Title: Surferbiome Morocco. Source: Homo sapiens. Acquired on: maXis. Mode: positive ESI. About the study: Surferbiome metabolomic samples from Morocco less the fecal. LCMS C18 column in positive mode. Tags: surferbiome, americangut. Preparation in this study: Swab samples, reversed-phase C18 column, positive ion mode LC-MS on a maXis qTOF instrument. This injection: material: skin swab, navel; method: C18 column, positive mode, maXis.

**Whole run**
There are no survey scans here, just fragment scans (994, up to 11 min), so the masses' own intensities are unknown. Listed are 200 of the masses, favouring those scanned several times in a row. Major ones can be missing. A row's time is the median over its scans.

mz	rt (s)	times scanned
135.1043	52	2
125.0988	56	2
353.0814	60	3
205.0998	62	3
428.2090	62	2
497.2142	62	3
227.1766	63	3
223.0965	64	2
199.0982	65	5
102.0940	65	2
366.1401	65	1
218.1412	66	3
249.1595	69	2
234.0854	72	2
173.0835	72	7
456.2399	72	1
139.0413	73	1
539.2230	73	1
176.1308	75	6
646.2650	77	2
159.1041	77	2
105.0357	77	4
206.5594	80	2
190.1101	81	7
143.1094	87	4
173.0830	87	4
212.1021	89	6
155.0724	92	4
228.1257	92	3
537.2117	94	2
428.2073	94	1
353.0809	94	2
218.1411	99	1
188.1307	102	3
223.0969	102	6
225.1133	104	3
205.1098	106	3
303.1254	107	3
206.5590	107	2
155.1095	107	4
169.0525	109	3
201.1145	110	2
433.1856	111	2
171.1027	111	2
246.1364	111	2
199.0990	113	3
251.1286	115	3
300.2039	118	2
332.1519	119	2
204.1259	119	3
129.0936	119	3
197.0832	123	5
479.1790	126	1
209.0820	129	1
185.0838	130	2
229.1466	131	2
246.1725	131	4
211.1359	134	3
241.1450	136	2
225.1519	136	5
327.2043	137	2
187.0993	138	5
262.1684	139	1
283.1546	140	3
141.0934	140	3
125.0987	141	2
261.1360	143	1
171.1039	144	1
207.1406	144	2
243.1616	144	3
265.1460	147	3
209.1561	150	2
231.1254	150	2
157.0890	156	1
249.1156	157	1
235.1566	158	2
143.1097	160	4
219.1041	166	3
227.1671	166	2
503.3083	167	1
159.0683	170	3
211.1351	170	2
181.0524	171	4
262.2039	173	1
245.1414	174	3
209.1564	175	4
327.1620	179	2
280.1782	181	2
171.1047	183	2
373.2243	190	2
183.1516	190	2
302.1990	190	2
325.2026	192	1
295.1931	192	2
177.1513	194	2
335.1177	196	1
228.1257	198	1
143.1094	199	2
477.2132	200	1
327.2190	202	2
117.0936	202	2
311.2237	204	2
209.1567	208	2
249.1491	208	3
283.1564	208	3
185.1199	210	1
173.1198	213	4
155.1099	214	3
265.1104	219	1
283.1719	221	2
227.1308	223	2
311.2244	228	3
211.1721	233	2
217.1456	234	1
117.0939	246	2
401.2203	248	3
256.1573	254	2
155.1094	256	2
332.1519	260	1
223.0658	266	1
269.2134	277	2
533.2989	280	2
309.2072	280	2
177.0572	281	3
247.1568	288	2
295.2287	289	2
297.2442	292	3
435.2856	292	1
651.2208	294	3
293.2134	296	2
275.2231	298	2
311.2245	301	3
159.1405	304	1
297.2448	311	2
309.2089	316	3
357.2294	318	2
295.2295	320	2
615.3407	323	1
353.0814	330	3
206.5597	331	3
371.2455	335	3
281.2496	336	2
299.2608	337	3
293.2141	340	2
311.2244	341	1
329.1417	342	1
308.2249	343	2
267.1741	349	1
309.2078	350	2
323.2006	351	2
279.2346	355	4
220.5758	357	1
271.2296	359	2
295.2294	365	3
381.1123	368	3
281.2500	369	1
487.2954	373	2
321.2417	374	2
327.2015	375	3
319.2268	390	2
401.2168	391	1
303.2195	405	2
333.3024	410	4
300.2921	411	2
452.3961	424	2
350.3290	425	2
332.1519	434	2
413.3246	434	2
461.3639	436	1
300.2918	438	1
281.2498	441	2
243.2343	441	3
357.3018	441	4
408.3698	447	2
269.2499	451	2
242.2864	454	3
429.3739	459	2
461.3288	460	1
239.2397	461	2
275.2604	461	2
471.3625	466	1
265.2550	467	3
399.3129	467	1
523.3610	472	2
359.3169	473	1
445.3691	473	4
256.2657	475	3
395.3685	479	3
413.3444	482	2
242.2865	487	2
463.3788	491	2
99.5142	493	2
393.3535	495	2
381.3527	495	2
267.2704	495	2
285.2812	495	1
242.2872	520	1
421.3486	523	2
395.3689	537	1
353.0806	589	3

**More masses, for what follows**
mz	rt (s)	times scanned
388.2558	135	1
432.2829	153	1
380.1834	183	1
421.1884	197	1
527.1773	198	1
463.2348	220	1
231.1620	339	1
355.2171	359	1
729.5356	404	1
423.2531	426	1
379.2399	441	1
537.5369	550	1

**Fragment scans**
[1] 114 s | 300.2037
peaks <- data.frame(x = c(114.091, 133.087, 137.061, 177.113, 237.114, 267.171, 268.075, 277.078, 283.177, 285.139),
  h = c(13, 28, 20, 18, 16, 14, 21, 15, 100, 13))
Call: [M+NH4]+ of C12H26O7, probably Hexaethylene glycol, OCCOCCOCCOCCOCCOCCO. Class: Organooxygen compounds. This scan alone may not settle the call.
Ranked candidates for C12H26O7 [M+NH4]+: 0.87 Hexaethylene glycol, OCCOCCOCCOCCOCCOCCO | 0.13 other
Peaks: 283.177 C12H27O7+ loss of NH3 | 137.061 C8H9O2+ | 133.087 C6H13O3+ (*CCOCCOCCO)

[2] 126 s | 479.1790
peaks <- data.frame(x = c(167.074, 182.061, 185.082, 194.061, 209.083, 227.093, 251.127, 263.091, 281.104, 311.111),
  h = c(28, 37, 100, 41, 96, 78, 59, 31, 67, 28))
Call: [M+H]+ of C20H30O13; probably Kelampayoside A, COc1cc(OC2OC(COC3OCC(O)(CO)C3O)C(O)C(O)C2O)cc(OC)c1OC or a near isomer. Class: Organooxygen compounds.
Ranked candidates for C20H30O13 [M+H]+: 0.23 Kelampayoside A, COc1cc(OC2OC(COC3OCC(O)(CO)C3O)C(O)C(O)C2O)cc(OC)c1OC | 0.03 COc1cc(OC2OC(COC3OCC(O)C(O)C3O)C(O)C(O)C2O)cc(OC)c1OC | 0.74 other
Peaks: 281.104 C14H17O6+ loss of C6H14O7 | 263.091 C14H15O5+ | 251.127 C14H19O4+ | 227.093 C11H15O5+ | 209.083 C11H13O4+ | 185.082 C9H13O4+

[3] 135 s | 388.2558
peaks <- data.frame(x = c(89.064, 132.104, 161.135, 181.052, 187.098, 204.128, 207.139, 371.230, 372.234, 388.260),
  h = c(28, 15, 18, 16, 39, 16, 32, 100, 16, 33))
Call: [M+NH4]+ of C16H34O9, probably Octaethylene glycol, OCCOCCOCCOCCOCCOCCOCCOCCO. Class: Organooxygen compounds. This scan alone may not settle the call.
Ranked candidates for C16H34O9 [M+NH4]+: 0.74 Octaethylene glycol, OCCOCCOCCOCCOCCOCCOCCOCCO | 0.26 other
Peaks: 388.260 C16H38NO9+ (precursor) | 371.230 C16H35O9+ loss of NH3 | 207.139 C13H19O2+ | 187.098 C9H15O4+ | 181.052 C9H9O4+ | 161.135 C12H17+

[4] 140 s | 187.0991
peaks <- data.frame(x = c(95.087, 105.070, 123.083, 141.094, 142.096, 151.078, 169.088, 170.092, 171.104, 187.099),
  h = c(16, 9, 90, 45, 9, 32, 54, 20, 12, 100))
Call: Ion C9H15O4+, likely [M+H]+ of C9H14O4; structure open.

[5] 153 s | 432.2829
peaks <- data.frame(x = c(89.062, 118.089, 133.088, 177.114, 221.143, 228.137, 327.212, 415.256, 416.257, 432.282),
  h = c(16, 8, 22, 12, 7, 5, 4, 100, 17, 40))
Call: [M+NH4]+ of C18H38O10, probably Nonaethylene glycol, OCCOCCOCCOCCOCCOCCOCCOCCOCCO. Class: Organooxygen compounds.
Ranked candidates for C18H38O10 [M+NH4]+: 0.82 Nonaethylene glycol, OCCOCCOCCOCCOCCOCCOCCOCCOCCO | 0.18 other
Peaks: 432.282 C18H42NO10+ (precursor) | 415.256 C18H39O10+ loss of NH3 | 177.114 C8H17O4+ (*CCOCCOCCOCCO) | 133.088 C6H13O3+ (*CCOCCOCCO)

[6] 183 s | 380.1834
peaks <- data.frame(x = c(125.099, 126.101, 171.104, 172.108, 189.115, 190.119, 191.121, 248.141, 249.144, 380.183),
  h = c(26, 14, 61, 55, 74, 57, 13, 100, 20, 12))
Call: [M+H]+ of C18H25N3O6; best candidate, uncertain: CCCCCC(=O)Cc1cnc2ccn(C3OC(CO)C(O)C3O)c(=O)n12.
Ranked candidates for C18H25N3O6 [M+H]+: 0.51 CCCCCC(=O)Cc1cnc2ccn(C3OC(CO)C(O)C3O)c(=O)n12 | 0.49 other
Peaks: 380.183 C18H26N3O6+ (precursor) | 248.141 C13H18N3O2+ loss of C5H8O4 | 190.119 C7H16N3O3+ loss of C11H10O3 | 189.115 C9H17O4+ loss of C9H9N3O2 | 171.104 C9H15O3+ | 125.099 C8H13O+

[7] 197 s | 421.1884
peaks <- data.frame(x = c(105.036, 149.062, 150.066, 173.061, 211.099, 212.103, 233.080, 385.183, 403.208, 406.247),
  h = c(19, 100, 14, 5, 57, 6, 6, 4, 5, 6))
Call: [2M+H]+ of C11H14O4, probably 2-(2-Hydroxyethoxy)ethyl benzoate, O=C(OCCOCCO)c1ccccc1. This ion alone may not settle the call.
Peaks: 211.099 C11H15O4+ | 173.061 C11H9O2+ | 149.062 C9H9O2+ (*CCOC(=O)c1ccccc1) | 105.036 C7H5O+ benzoyl

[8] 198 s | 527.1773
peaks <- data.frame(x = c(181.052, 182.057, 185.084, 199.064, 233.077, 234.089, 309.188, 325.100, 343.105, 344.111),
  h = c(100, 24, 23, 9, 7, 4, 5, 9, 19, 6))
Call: Tentatively COc1cc(C(=O)OCC2OC(Oc3cc(OC)c(OC)c(OC)c3)C(O)C(O)C2O)cc(OC)c1O or a related isomer (C24H30O13, [M+H]+).
Ranked candidates for C24H30O13 [M+H]+: 0.12 COc1cc(C(=O)OCC2OC(Oc3cc(OC)c(OC)c(OC)c3)C(O)C(O)C2O)cc(OC)c1O | 0.04 COc1cc(OC)c(OC2OC(COC(=O)c3cc(OC)c(O)c(OC)c3)C(O)C(O)C2O)c(OC)c1 (in silico) | 0.84 other
Peaks: 343.105 C15H19O9+ loss of C9H12O4 | 309.188 C21H25O2+ | 185.084 C9H13O4+ | 181.052 C9H9O4+

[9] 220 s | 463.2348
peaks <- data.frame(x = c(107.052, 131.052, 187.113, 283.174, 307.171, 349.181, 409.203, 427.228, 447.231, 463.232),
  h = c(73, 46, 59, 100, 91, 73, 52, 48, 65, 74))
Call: Tentatively OCC1OC(OC(CCCCc2ccc(O)cc2)CCc2ccc(O)cc2)C(O)C(O)C1O or a related isomer (C25H34O8, [M+H]+).

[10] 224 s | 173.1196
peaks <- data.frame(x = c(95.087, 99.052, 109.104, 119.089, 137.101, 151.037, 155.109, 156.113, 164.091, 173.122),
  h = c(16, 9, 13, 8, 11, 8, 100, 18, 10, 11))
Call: Ion C9H17O3+, likely [M+H]+ of C9H16O3; structure open. This scan alone may not settle the call.
Ranked candidates for C9H16O3 [M+H]+: 0.20 Hexacyclonate, O=C(O)CC1(CO)CCCCC1 | 0.07 6-(2-hydroxybutyl)oxan-2-one, CCC(O)CC1CCCC(=O)O1 | 0.07 FA 9:1+1O, O=CCCCCCCCC(=O)O | 0.06 8-oxo-nonanoic acid, CC(=O)CCCCCCC(=O)O | 0.60 other
Peaks: 155.109 C9H15O2+ loss of H2O | 95.087 C7H11+ loss of C2H6O3

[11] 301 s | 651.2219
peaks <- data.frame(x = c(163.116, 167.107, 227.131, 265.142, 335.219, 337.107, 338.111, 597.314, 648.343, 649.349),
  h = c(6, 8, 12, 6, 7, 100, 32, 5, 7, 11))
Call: [2M+Na]+ of C18H18O5; best candidate, uncertain: Diethylene glycol dibenzoate, O=C(OCCOCCOC(=O)c1ccccc1)c1ccccc1. This ion alone may not settle the call.
Peaks: 265.142 C13H22NaO4+ | 227.131 C12H19O4+

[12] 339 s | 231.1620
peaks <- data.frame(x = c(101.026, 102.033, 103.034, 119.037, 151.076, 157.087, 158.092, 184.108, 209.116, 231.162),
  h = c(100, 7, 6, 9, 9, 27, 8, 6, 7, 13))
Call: [M+H]+ of C12H22O4, probably Dibutyl succinate, CCCCOC(=O)CCC(=O)OCCCC.
Ranked candidates for C12H22O4 [M+H]+: 0.79 Dibutyl succinate, CCCCOC(=O)CCC(=O)OCCCC | 0.21 other
Peaks: 231.162 C12H23O4+ (precursor) | 157.087 C8H13O3+ (*C(=O)CCC(=O)OCCCC) | 151.076 C9H11O2+ | 119.037 C4H7O4+ loss of C8H16 | 101.026 C4H5O3+ loss of C8H18O

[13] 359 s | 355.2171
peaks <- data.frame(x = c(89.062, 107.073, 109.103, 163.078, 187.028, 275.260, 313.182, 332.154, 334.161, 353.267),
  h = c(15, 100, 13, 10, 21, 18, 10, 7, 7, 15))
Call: [M+H]+ of C16H34O6S; probably 2-(2-dodecoxyethoxy)ethyl hydrogen sulfate, CCCCCCCCCCCCOCCOCCOS(=O)(=O)O or a near isomer. Class: Organic sulfuric acids and derivatives. This scan alone may not settle the call.
Peaks: 275.260 C16H35O3+ loss of SO3 | 187.028 C4H11O6S+ loss of C12H24 | 163.078 C10H11O2+ | 109.103 C8H13+ | 107.073 C4H11O3+ | 89.062 C4H9O2+

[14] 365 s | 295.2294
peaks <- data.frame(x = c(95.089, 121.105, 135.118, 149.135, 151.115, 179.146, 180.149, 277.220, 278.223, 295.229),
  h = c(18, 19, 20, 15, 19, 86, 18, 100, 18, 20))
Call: C18H30O3, [M+H]+: FA 18:3;O or an isomer (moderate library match). Compound class: fatty acid.
Peaks: 295.229 C18H31O3+ (precursor) | 277.220 C18H29O2+ loss of H2O | 179.146 C12H19O+ loss of C6H12O2 | 151.115 C10H15O+ loss of C8H16O2 | 149.135 C11H17+ loss of C7H14O3 | 135.118 C10H15+ loss of C8H16O3

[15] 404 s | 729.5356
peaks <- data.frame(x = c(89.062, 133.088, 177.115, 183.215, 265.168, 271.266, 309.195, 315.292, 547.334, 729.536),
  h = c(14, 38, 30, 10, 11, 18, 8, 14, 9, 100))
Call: Tentatively CCCCCCCCCCCCCOCCOCCOCCOCCOCCOCCOCCOCCOCCOCCOCCOCCO or a related isomer (C37H76O13, [M+H]+). Class: Organooxygen compounds.
Ranked candidates for C37H76O13 [M+H]+: 0.36 CCCCCCCCCCCCCOCCOCCOCCOCCOCCOCCOCCOCCOCCOCCOCCOCCO | 0.06 CC(C)CCCCCCCCCCOCCOCCOCCOCCOCCOCCOCCOCCOCCOCCOCCOCCO | 0.05 CCCCCCC(CCCCC)COCCOCCOCCOCCOCCOCCOCCOCCOCCOCCOCCOCCO | 0.04 CCCCCCCC(CCCCC)OCCOCCOCCOCCOCCOCCOCCOCCOCCOCCOCCOCCO | 0.49 other
Peaks: 729.536 C37H77O13+ (precursor) | 547.334 C24H51O13+ loss of C13H26 | 315.292 C19H39O3+ | 309.195 C14H29O7+ | 271.266 C17H35O2+ | 265.168 C12H25O6+ | 177.115 C8H17O4+ | 133.088 C6H13O3+ | 89.062 C4H9O2+

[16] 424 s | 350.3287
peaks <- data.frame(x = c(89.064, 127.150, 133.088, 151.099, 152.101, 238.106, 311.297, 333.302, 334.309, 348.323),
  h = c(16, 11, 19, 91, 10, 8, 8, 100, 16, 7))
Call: [M+NH4]+ of C19H40O4; probably 2-[2-(2-tridecoxyethoxy)ethoxy]ethanol, CCCCCCCCCCCCCOCCOCCOCCO or a near isomer.
Peaks: 333.302 C19H41O4+ loss of NH3 | 151.099 C6H15O4+ loss of C13H29N | 127.150 C9H19+

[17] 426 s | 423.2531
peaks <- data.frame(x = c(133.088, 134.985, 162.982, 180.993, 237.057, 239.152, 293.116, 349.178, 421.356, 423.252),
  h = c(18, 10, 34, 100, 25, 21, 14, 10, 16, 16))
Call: [M+H]+ of C20H39O7P; best candidate, uncertain: dibutyl 2-dibutoxyphosphorylbutanedioate, CCCCOC(=O)CC(C(=O)OCCCC)P(=O)(OCCCC)OCCCC.
Ranked candidates for C20H39O7P [M+H]+: 0.59 dibutyl 2-dibutoxyphosphorylbutanedioate, CCCCOC(=O)CC(C(=O)OCCCC)P(=O)(OCCCC)OCCCC | 0.09 (1,4-dioctoxy-1,4-dioxobutan-2-yl)phosphonic acid, CCCCCCCCOC(=O)CC(C(=O)OCCCCCCCC)P(=O)(O)O | 0.04 2-dioctoxyphosphorylbutanedioic acid, CCCCCCCCOP(=O)(OCCCCCCCC)C(CC(=O)O)C(=O)O | 0.28 other
Peaks: 423.252 C20H40O7P+ (precursor) | 349.178 C16H30O6P+ loss of C4H10O | 293.116 C12H22O6P+ loss of C8H18O | 180.993 C4H6O6P+ | 134.985 C3H4O4P+ | 133.088 C6H13O3+

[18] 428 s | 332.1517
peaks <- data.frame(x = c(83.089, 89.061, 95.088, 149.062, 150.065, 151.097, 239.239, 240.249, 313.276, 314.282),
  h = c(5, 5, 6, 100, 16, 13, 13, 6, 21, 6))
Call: [M+NH4]+ of C18H18O5; best candidate, uncertain: Diethylene glycol dibenzoate, O=C(OCCOCCOC(=O)c1ccccc1)c1ccccc1. Class: Benzene and substituted derivatives.
Ranked candidates for C18H18O5 [M+NH4]+: 0.66 Diethylene glycol dibenzoate, O=C(OCCOCCOC(=O)c1ccccc1)c1ccccc1 | 0.34 other
Peaks: 151.097 C6H15O4+ loss of C12H7NO | 149.062 C9H9O2+ loss of C9H13NO3 | 95.088 C7H11+

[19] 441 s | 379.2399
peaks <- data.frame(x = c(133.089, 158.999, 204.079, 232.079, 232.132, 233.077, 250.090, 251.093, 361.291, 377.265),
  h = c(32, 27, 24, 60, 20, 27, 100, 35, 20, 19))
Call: [M+NH4]+ of C24H27NO2; best candidate, uncertain: Octocrylene, CCCCC(CC)COC(=O)C(C#N)=C(c1ccccc1)c1ccccc1.

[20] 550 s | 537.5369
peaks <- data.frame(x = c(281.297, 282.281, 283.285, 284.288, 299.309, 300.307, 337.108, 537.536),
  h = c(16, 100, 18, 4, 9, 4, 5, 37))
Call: Tentatively N-[2-(hexadecanoylamino)ethyl]hexadecanamide, CCCCCCCCCCCCCCCC(=O)NCCNC(=O)CCCCCCCCCCCCCCC or a related isomer (C34H68N2O2, [M+H]+). Class: Fatty Acyls.
Peaks: 537.536 C34H69N2O2+ (precursor) | 299.309 C18H39N2O+ | 282.281 C18H36NO+ | 281.297 C18H37N2+

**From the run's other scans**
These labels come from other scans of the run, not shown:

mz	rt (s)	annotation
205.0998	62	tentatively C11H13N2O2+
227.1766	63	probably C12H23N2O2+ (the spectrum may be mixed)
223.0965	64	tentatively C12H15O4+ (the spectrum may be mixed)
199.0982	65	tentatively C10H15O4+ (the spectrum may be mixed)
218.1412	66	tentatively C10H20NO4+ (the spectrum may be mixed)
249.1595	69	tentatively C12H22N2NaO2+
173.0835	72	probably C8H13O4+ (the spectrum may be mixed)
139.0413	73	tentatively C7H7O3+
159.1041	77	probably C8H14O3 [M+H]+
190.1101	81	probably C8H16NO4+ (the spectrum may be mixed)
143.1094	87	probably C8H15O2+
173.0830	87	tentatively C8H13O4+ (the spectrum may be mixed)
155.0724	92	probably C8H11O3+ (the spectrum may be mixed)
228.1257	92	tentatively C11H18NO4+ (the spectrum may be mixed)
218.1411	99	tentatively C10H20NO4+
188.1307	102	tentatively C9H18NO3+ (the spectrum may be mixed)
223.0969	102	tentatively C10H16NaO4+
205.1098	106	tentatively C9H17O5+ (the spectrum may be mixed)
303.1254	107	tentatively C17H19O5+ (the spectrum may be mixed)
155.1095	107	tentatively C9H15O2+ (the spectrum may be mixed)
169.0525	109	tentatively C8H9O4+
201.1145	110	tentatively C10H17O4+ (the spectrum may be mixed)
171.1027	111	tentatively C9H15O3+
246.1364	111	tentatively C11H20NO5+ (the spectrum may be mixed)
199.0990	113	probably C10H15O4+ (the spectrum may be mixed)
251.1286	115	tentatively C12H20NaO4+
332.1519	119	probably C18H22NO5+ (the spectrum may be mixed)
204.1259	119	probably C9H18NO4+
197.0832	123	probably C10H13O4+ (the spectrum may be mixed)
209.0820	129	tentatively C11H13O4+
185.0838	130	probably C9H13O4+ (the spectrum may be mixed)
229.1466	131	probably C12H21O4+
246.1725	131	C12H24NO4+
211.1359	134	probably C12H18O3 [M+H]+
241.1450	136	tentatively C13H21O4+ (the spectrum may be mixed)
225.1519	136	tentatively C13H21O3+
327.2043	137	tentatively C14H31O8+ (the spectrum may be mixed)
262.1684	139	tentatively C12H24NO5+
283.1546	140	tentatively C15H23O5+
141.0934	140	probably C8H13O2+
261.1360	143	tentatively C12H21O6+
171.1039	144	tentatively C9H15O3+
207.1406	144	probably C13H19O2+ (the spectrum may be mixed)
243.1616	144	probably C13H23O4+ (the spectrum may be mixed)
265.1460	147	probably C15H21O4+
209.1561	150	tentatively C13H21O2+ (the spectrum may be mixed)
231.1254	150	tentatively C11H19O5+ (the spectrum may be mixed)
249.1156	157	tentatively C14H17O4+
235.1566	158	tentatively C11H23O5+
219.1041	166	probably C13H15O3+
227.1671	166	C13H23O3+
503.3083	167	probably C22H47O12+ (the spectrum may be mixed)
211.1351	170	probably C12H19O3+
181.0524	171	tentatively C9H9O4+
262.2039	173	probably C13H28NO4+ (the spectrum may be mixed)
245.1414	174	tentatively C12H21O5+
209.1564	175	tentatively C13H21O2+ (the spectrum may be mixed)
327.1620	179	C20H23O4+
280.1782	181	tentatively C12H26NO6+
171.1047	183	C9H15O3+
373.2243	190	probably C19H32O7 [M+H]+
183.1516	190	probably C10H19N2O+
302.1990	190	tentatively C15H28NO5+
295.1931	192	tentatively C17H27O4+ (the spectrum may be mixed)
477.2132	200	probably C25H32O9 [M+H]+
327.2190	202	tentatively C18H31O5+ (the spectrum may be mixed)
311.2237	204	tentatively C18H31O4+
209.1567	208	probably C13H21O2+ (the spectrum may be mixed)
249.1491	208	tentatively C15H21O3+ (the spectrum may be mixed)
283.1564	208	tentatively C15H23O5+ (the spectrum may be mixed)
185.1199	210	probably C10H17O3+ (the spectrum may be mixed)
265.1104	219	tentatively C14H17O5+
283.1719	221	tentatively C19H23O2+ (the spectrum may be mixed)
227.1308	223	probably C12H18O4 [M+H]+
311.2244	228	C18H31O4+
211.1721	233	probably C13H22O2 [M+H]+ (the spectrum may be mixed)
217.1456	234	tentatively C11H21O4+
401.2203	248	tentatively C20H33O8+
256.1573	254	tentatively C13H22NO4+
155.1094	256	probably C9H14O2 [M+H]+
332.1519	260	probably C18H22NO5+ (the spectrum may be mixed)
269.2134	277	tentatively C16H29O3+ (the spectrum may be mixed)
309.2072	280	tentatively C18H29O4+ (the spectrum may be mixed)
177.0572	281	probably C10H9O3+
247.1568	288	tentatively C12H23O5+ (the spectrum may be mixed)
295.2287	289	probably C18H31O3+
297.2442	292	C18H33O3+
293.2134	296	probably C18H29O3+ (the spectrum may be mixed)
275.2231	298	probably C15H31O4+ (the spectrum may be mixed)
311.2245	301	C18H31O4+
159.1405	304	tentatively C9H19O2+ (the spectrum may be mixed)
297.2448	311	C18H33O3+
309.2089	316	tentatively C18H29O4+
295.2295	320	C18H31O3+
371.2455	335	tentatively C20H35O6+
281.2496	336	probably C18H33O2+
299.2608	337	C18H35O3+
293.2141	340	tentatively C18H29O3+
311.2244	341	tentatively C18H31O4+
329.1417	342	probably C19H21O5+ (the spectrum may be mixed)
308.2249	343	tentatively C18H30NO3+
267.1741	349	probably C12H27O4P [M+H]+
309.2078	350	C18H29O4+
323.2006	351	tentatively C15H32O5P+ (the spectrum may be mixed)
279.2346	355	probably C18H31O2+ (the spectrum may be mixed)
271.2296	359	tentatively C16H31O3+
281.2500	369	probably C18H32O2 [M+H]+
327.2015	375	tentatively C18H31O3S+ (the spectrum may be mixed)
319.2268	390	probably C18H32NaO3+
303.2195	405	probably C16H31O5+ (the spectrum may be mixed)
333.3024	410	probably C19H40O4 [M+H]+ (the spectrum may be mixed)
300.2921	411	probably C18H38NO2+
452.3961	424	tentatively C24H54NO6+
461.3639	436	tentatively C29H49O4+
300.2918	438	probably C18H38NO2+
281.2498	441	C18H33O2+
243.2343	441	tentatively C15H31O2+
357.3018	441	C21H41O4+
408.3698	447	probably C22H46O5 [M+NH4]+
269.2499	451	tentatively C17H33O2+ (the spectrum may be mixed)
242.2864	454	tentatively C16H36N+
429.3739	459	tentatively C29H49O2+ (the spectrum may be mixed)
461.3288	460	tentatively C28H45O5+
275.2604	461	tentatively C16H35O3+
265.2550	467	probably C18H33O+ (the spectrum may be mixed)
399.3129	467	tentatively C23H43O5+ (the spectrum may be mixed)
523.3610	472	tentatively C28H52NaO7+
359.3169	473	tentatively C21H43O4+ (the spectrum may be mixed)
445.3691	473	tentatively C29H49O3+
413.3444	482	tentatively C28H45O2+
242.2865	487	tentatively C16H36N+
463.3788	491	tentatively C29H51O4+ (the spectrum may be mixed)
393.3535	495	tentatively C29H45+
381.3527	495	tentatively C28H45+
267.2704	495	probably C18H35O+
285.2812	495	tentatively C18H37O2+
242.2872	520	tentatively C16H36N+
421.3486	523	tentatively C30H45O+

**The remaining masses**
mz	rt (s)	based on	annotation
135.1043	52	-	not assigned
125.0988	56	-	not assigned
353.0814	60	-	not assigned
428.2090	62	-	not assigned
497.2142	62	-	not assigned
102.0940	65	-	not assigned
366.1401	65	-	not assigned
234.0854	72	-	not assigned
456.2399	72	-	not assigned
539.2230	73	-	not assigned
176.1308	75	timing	probably [M+NH4]+ of the molecule that gives 159.1041 (C8H14O3)
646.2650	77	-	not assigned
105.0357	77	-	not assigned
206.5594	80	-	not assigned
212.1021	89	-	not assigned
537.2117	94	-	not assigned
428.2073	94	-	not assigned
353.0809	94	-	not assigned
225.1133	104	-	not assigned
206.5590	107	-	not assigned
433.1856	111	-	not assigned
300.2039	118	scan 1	likely Hexaethylene glycol, C12H26O7 [M+NH4]+, usually a lab contaminant
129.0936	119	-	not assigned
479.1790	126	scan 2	likely Kelampayoside A or an isomer, C20H30O13 [M+H]+
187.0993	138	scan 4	probably C9H14O4 [M+H]+
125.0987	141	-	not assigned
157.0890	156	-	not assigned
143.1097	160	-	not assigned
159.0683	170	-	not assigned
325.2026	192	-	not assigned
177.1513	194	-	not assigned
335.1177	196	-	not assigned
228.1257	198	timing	probably [M+NH4]+ of the molecule that gives 421.1884 (likely 2-(2-Hydroxyethoxy)ethyl benzoate), usually a lab contaminant
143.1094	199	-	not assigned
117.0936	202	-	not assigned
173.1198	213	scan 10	probably C9H16O3 [M+H]+
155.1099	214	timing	probably [M+H-H2O]+ of the molecule that gives 173.1198 (C9H16O3)
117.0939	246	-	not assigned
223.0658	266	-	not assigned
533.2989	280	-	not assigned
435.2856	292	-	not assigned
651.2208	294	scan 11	tentatively Diethylene glycol dibenzoate, C18H18O5 [2M+Na]+, usually a lab contaminant
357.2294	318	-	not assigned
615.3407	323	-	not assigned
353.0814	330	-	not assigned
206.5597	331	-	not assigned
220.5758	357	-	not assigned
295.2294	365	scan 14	tentatively FA 18:3;O or an isomer, C18H30O3 [M+H]+
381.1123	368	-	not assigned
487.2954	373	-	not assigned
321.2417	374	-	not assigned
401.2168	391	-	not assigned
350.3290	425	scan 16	likely 2-[2-(2-tridecoxyethoxy)ethoxy]ethanol or an isomer, C19H40O4 [M+NH4]+, usually a lab contaminant
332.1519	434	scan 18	tentatively Diethylene glycol dibenzoate, C18H18O5 [M+NH4]+, usually a lab contaminant
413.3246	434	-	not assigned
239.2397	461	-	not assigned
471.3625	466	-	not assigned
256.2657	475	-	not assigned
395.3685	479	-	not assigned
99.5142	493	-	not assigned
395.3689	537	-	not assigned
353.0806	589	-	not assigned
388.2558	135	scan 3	likely Octaethylene glycol, C16H34O9 [M+NH4]+, usually a lab contaminant
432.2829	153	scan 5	likely Nonaethylene glycol, C18H38O10 [M+NH4]+, usually a lab contaminant
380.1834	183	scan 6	tentatively CCCCCC(=O)Cc1cnc2ccn(C3OC(CO)C(O)C3O)c(=O)n12, C18H25N3O6 [M+H]+
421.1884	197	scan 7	likely 2-(2-Hydroxyethoxy)ethyl benzoate, C11H14O4 [2M+H]+, usually a lab contaminant
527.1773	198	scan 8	tentatively COc1cc(C(=O)OCC2OC(Oc3cc(OC)c(OC)c(OC)c3)C(O)C(O)C2O)cc(OC)c1O or an isomer, C24H30O13 [M+H]+
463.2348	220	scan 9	tentatively OCC1OC(OC(CCCCc2ccc(O)cc2)CCc2ccc(O)cc2)C(O)C(O)C1O or an isomer, C25H34O8 [M+H]+
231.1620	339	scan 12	likely Dibutyl succinate, C12H22O4 [M+H]+, usually a lab contaminant
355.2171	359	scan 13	likely 2-(2-dodecoxyethoxy)ethyl hydrogen sulfate or an isomer, C16H34O6S [M+H]+, usually a lab contaminant
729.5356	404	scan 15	tentatively CCCCCCCCCCCCCOCCOCCOCCOCCOCCOCCOCCOCCOCCOCCOCCOCCO or an isomer, C37H76O13 [M+H]+, usually a lab contaminant
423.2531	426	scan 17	tentatively dibutyl 2-dibutoxyphosphorylbutanedioate, C20H39O7P [M+H]+, usually a lab contaminant
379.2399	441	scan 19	tentatively Octocrylene, C24H27NO2 [M+NH4]+, usually a lab contaminant
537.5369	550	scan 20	tentatively N-[2-(hexadecanoylamino)ethyl]hexadecanamide or an isomer, C34H68N2O2 [M+H]+, usually a lab contaminant

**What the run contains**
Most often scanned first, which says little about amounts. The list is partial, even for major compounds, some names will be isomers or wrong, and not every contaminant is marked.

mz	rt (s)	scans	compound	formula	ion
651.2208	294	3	tentatively Diethylene glycol dibenzoate, usually a lab contaminant	C18H18O5	[2M+Na]+
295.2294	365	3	tentatively FA 18:3;O or an isomer	C18H30O3	[M+H]+
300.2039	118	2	likely Hexaethylene glycol, usually a lab contaminant	C12H26O7	[M+NH4]+
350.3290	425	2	likely 2-[2-(2-tridecoxyethoxy)ethoxy]ethanol or an isomer, usually a lab contaminant	C19H40O4	[M+NH4]+
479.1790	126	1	likely Kelampayoside A or an isomer	C20H30O13	[M+H]+
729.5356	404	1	tentatively CCCCCCCCCCCCCOCCOCCOCCOCCOCCOCCOCCOCCOCCOCCOCCOCCO or an isomer, usually a lab contaminant	C37H76O13	[M+H]+
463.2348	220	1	tentatively OCC1OC(OC(CCCCc2ccc(O)cc2)CCc2ccc(O)cc2)C(O)C(O)C1O or an isomer	C25H34O8	[M+H]+
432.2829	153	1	likely Nonaethylene glycol, usually a lab contaminant	C18H38O10	[M+NH4]+
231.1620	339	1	likely Dibutyl succinate, usually a lab contaminant	C12H22O4	[M+H]+
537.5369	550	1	tentatively N-[2-(hexadecanoylamino)ethyl]hexadecanamide or an isomer, usually a lab contaminant	C34H68N2O2	[M+H]+
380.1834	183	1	tentatively CCCCCC(=O)Cc1cnc2ccn(C3OC(CO)C(O)C3O)c(=O)n12	C18H25N3O6	[M+H]+
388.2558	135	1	likely Octaethylene glycol, usually a lab contaminant	C16H34O9	[M+NH4]+
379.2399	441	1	tentatively Octocrylene, usually a lab contaminant	C24H27NO2	[M+NH4]+
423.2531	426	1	tentatively dibutyl 2-dibutoxyphosphorylbutanedioate, usually a lab contaminant	C20H39O7P	[M+H]+
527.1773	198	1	tentatively COc1cc(C(=O)OCC2OC(Oc3cc(OC)c(OC)c(OC)c3)C(O)C(O)C2O)cc(OC)c1O or an isomer	C24H30O13	[M+H]+
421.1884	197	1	likely 2-(2-Hydroxyethoxy)ethyl benzoate, usually a lab contaminant	C11H14O4	[2M+H]+
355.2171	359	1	likely 2-(2-dodecoxyethoxy)ethyl hydrogen sulfate or an isomer, usually a lab contaminant	C16H34O6S	[M+H]+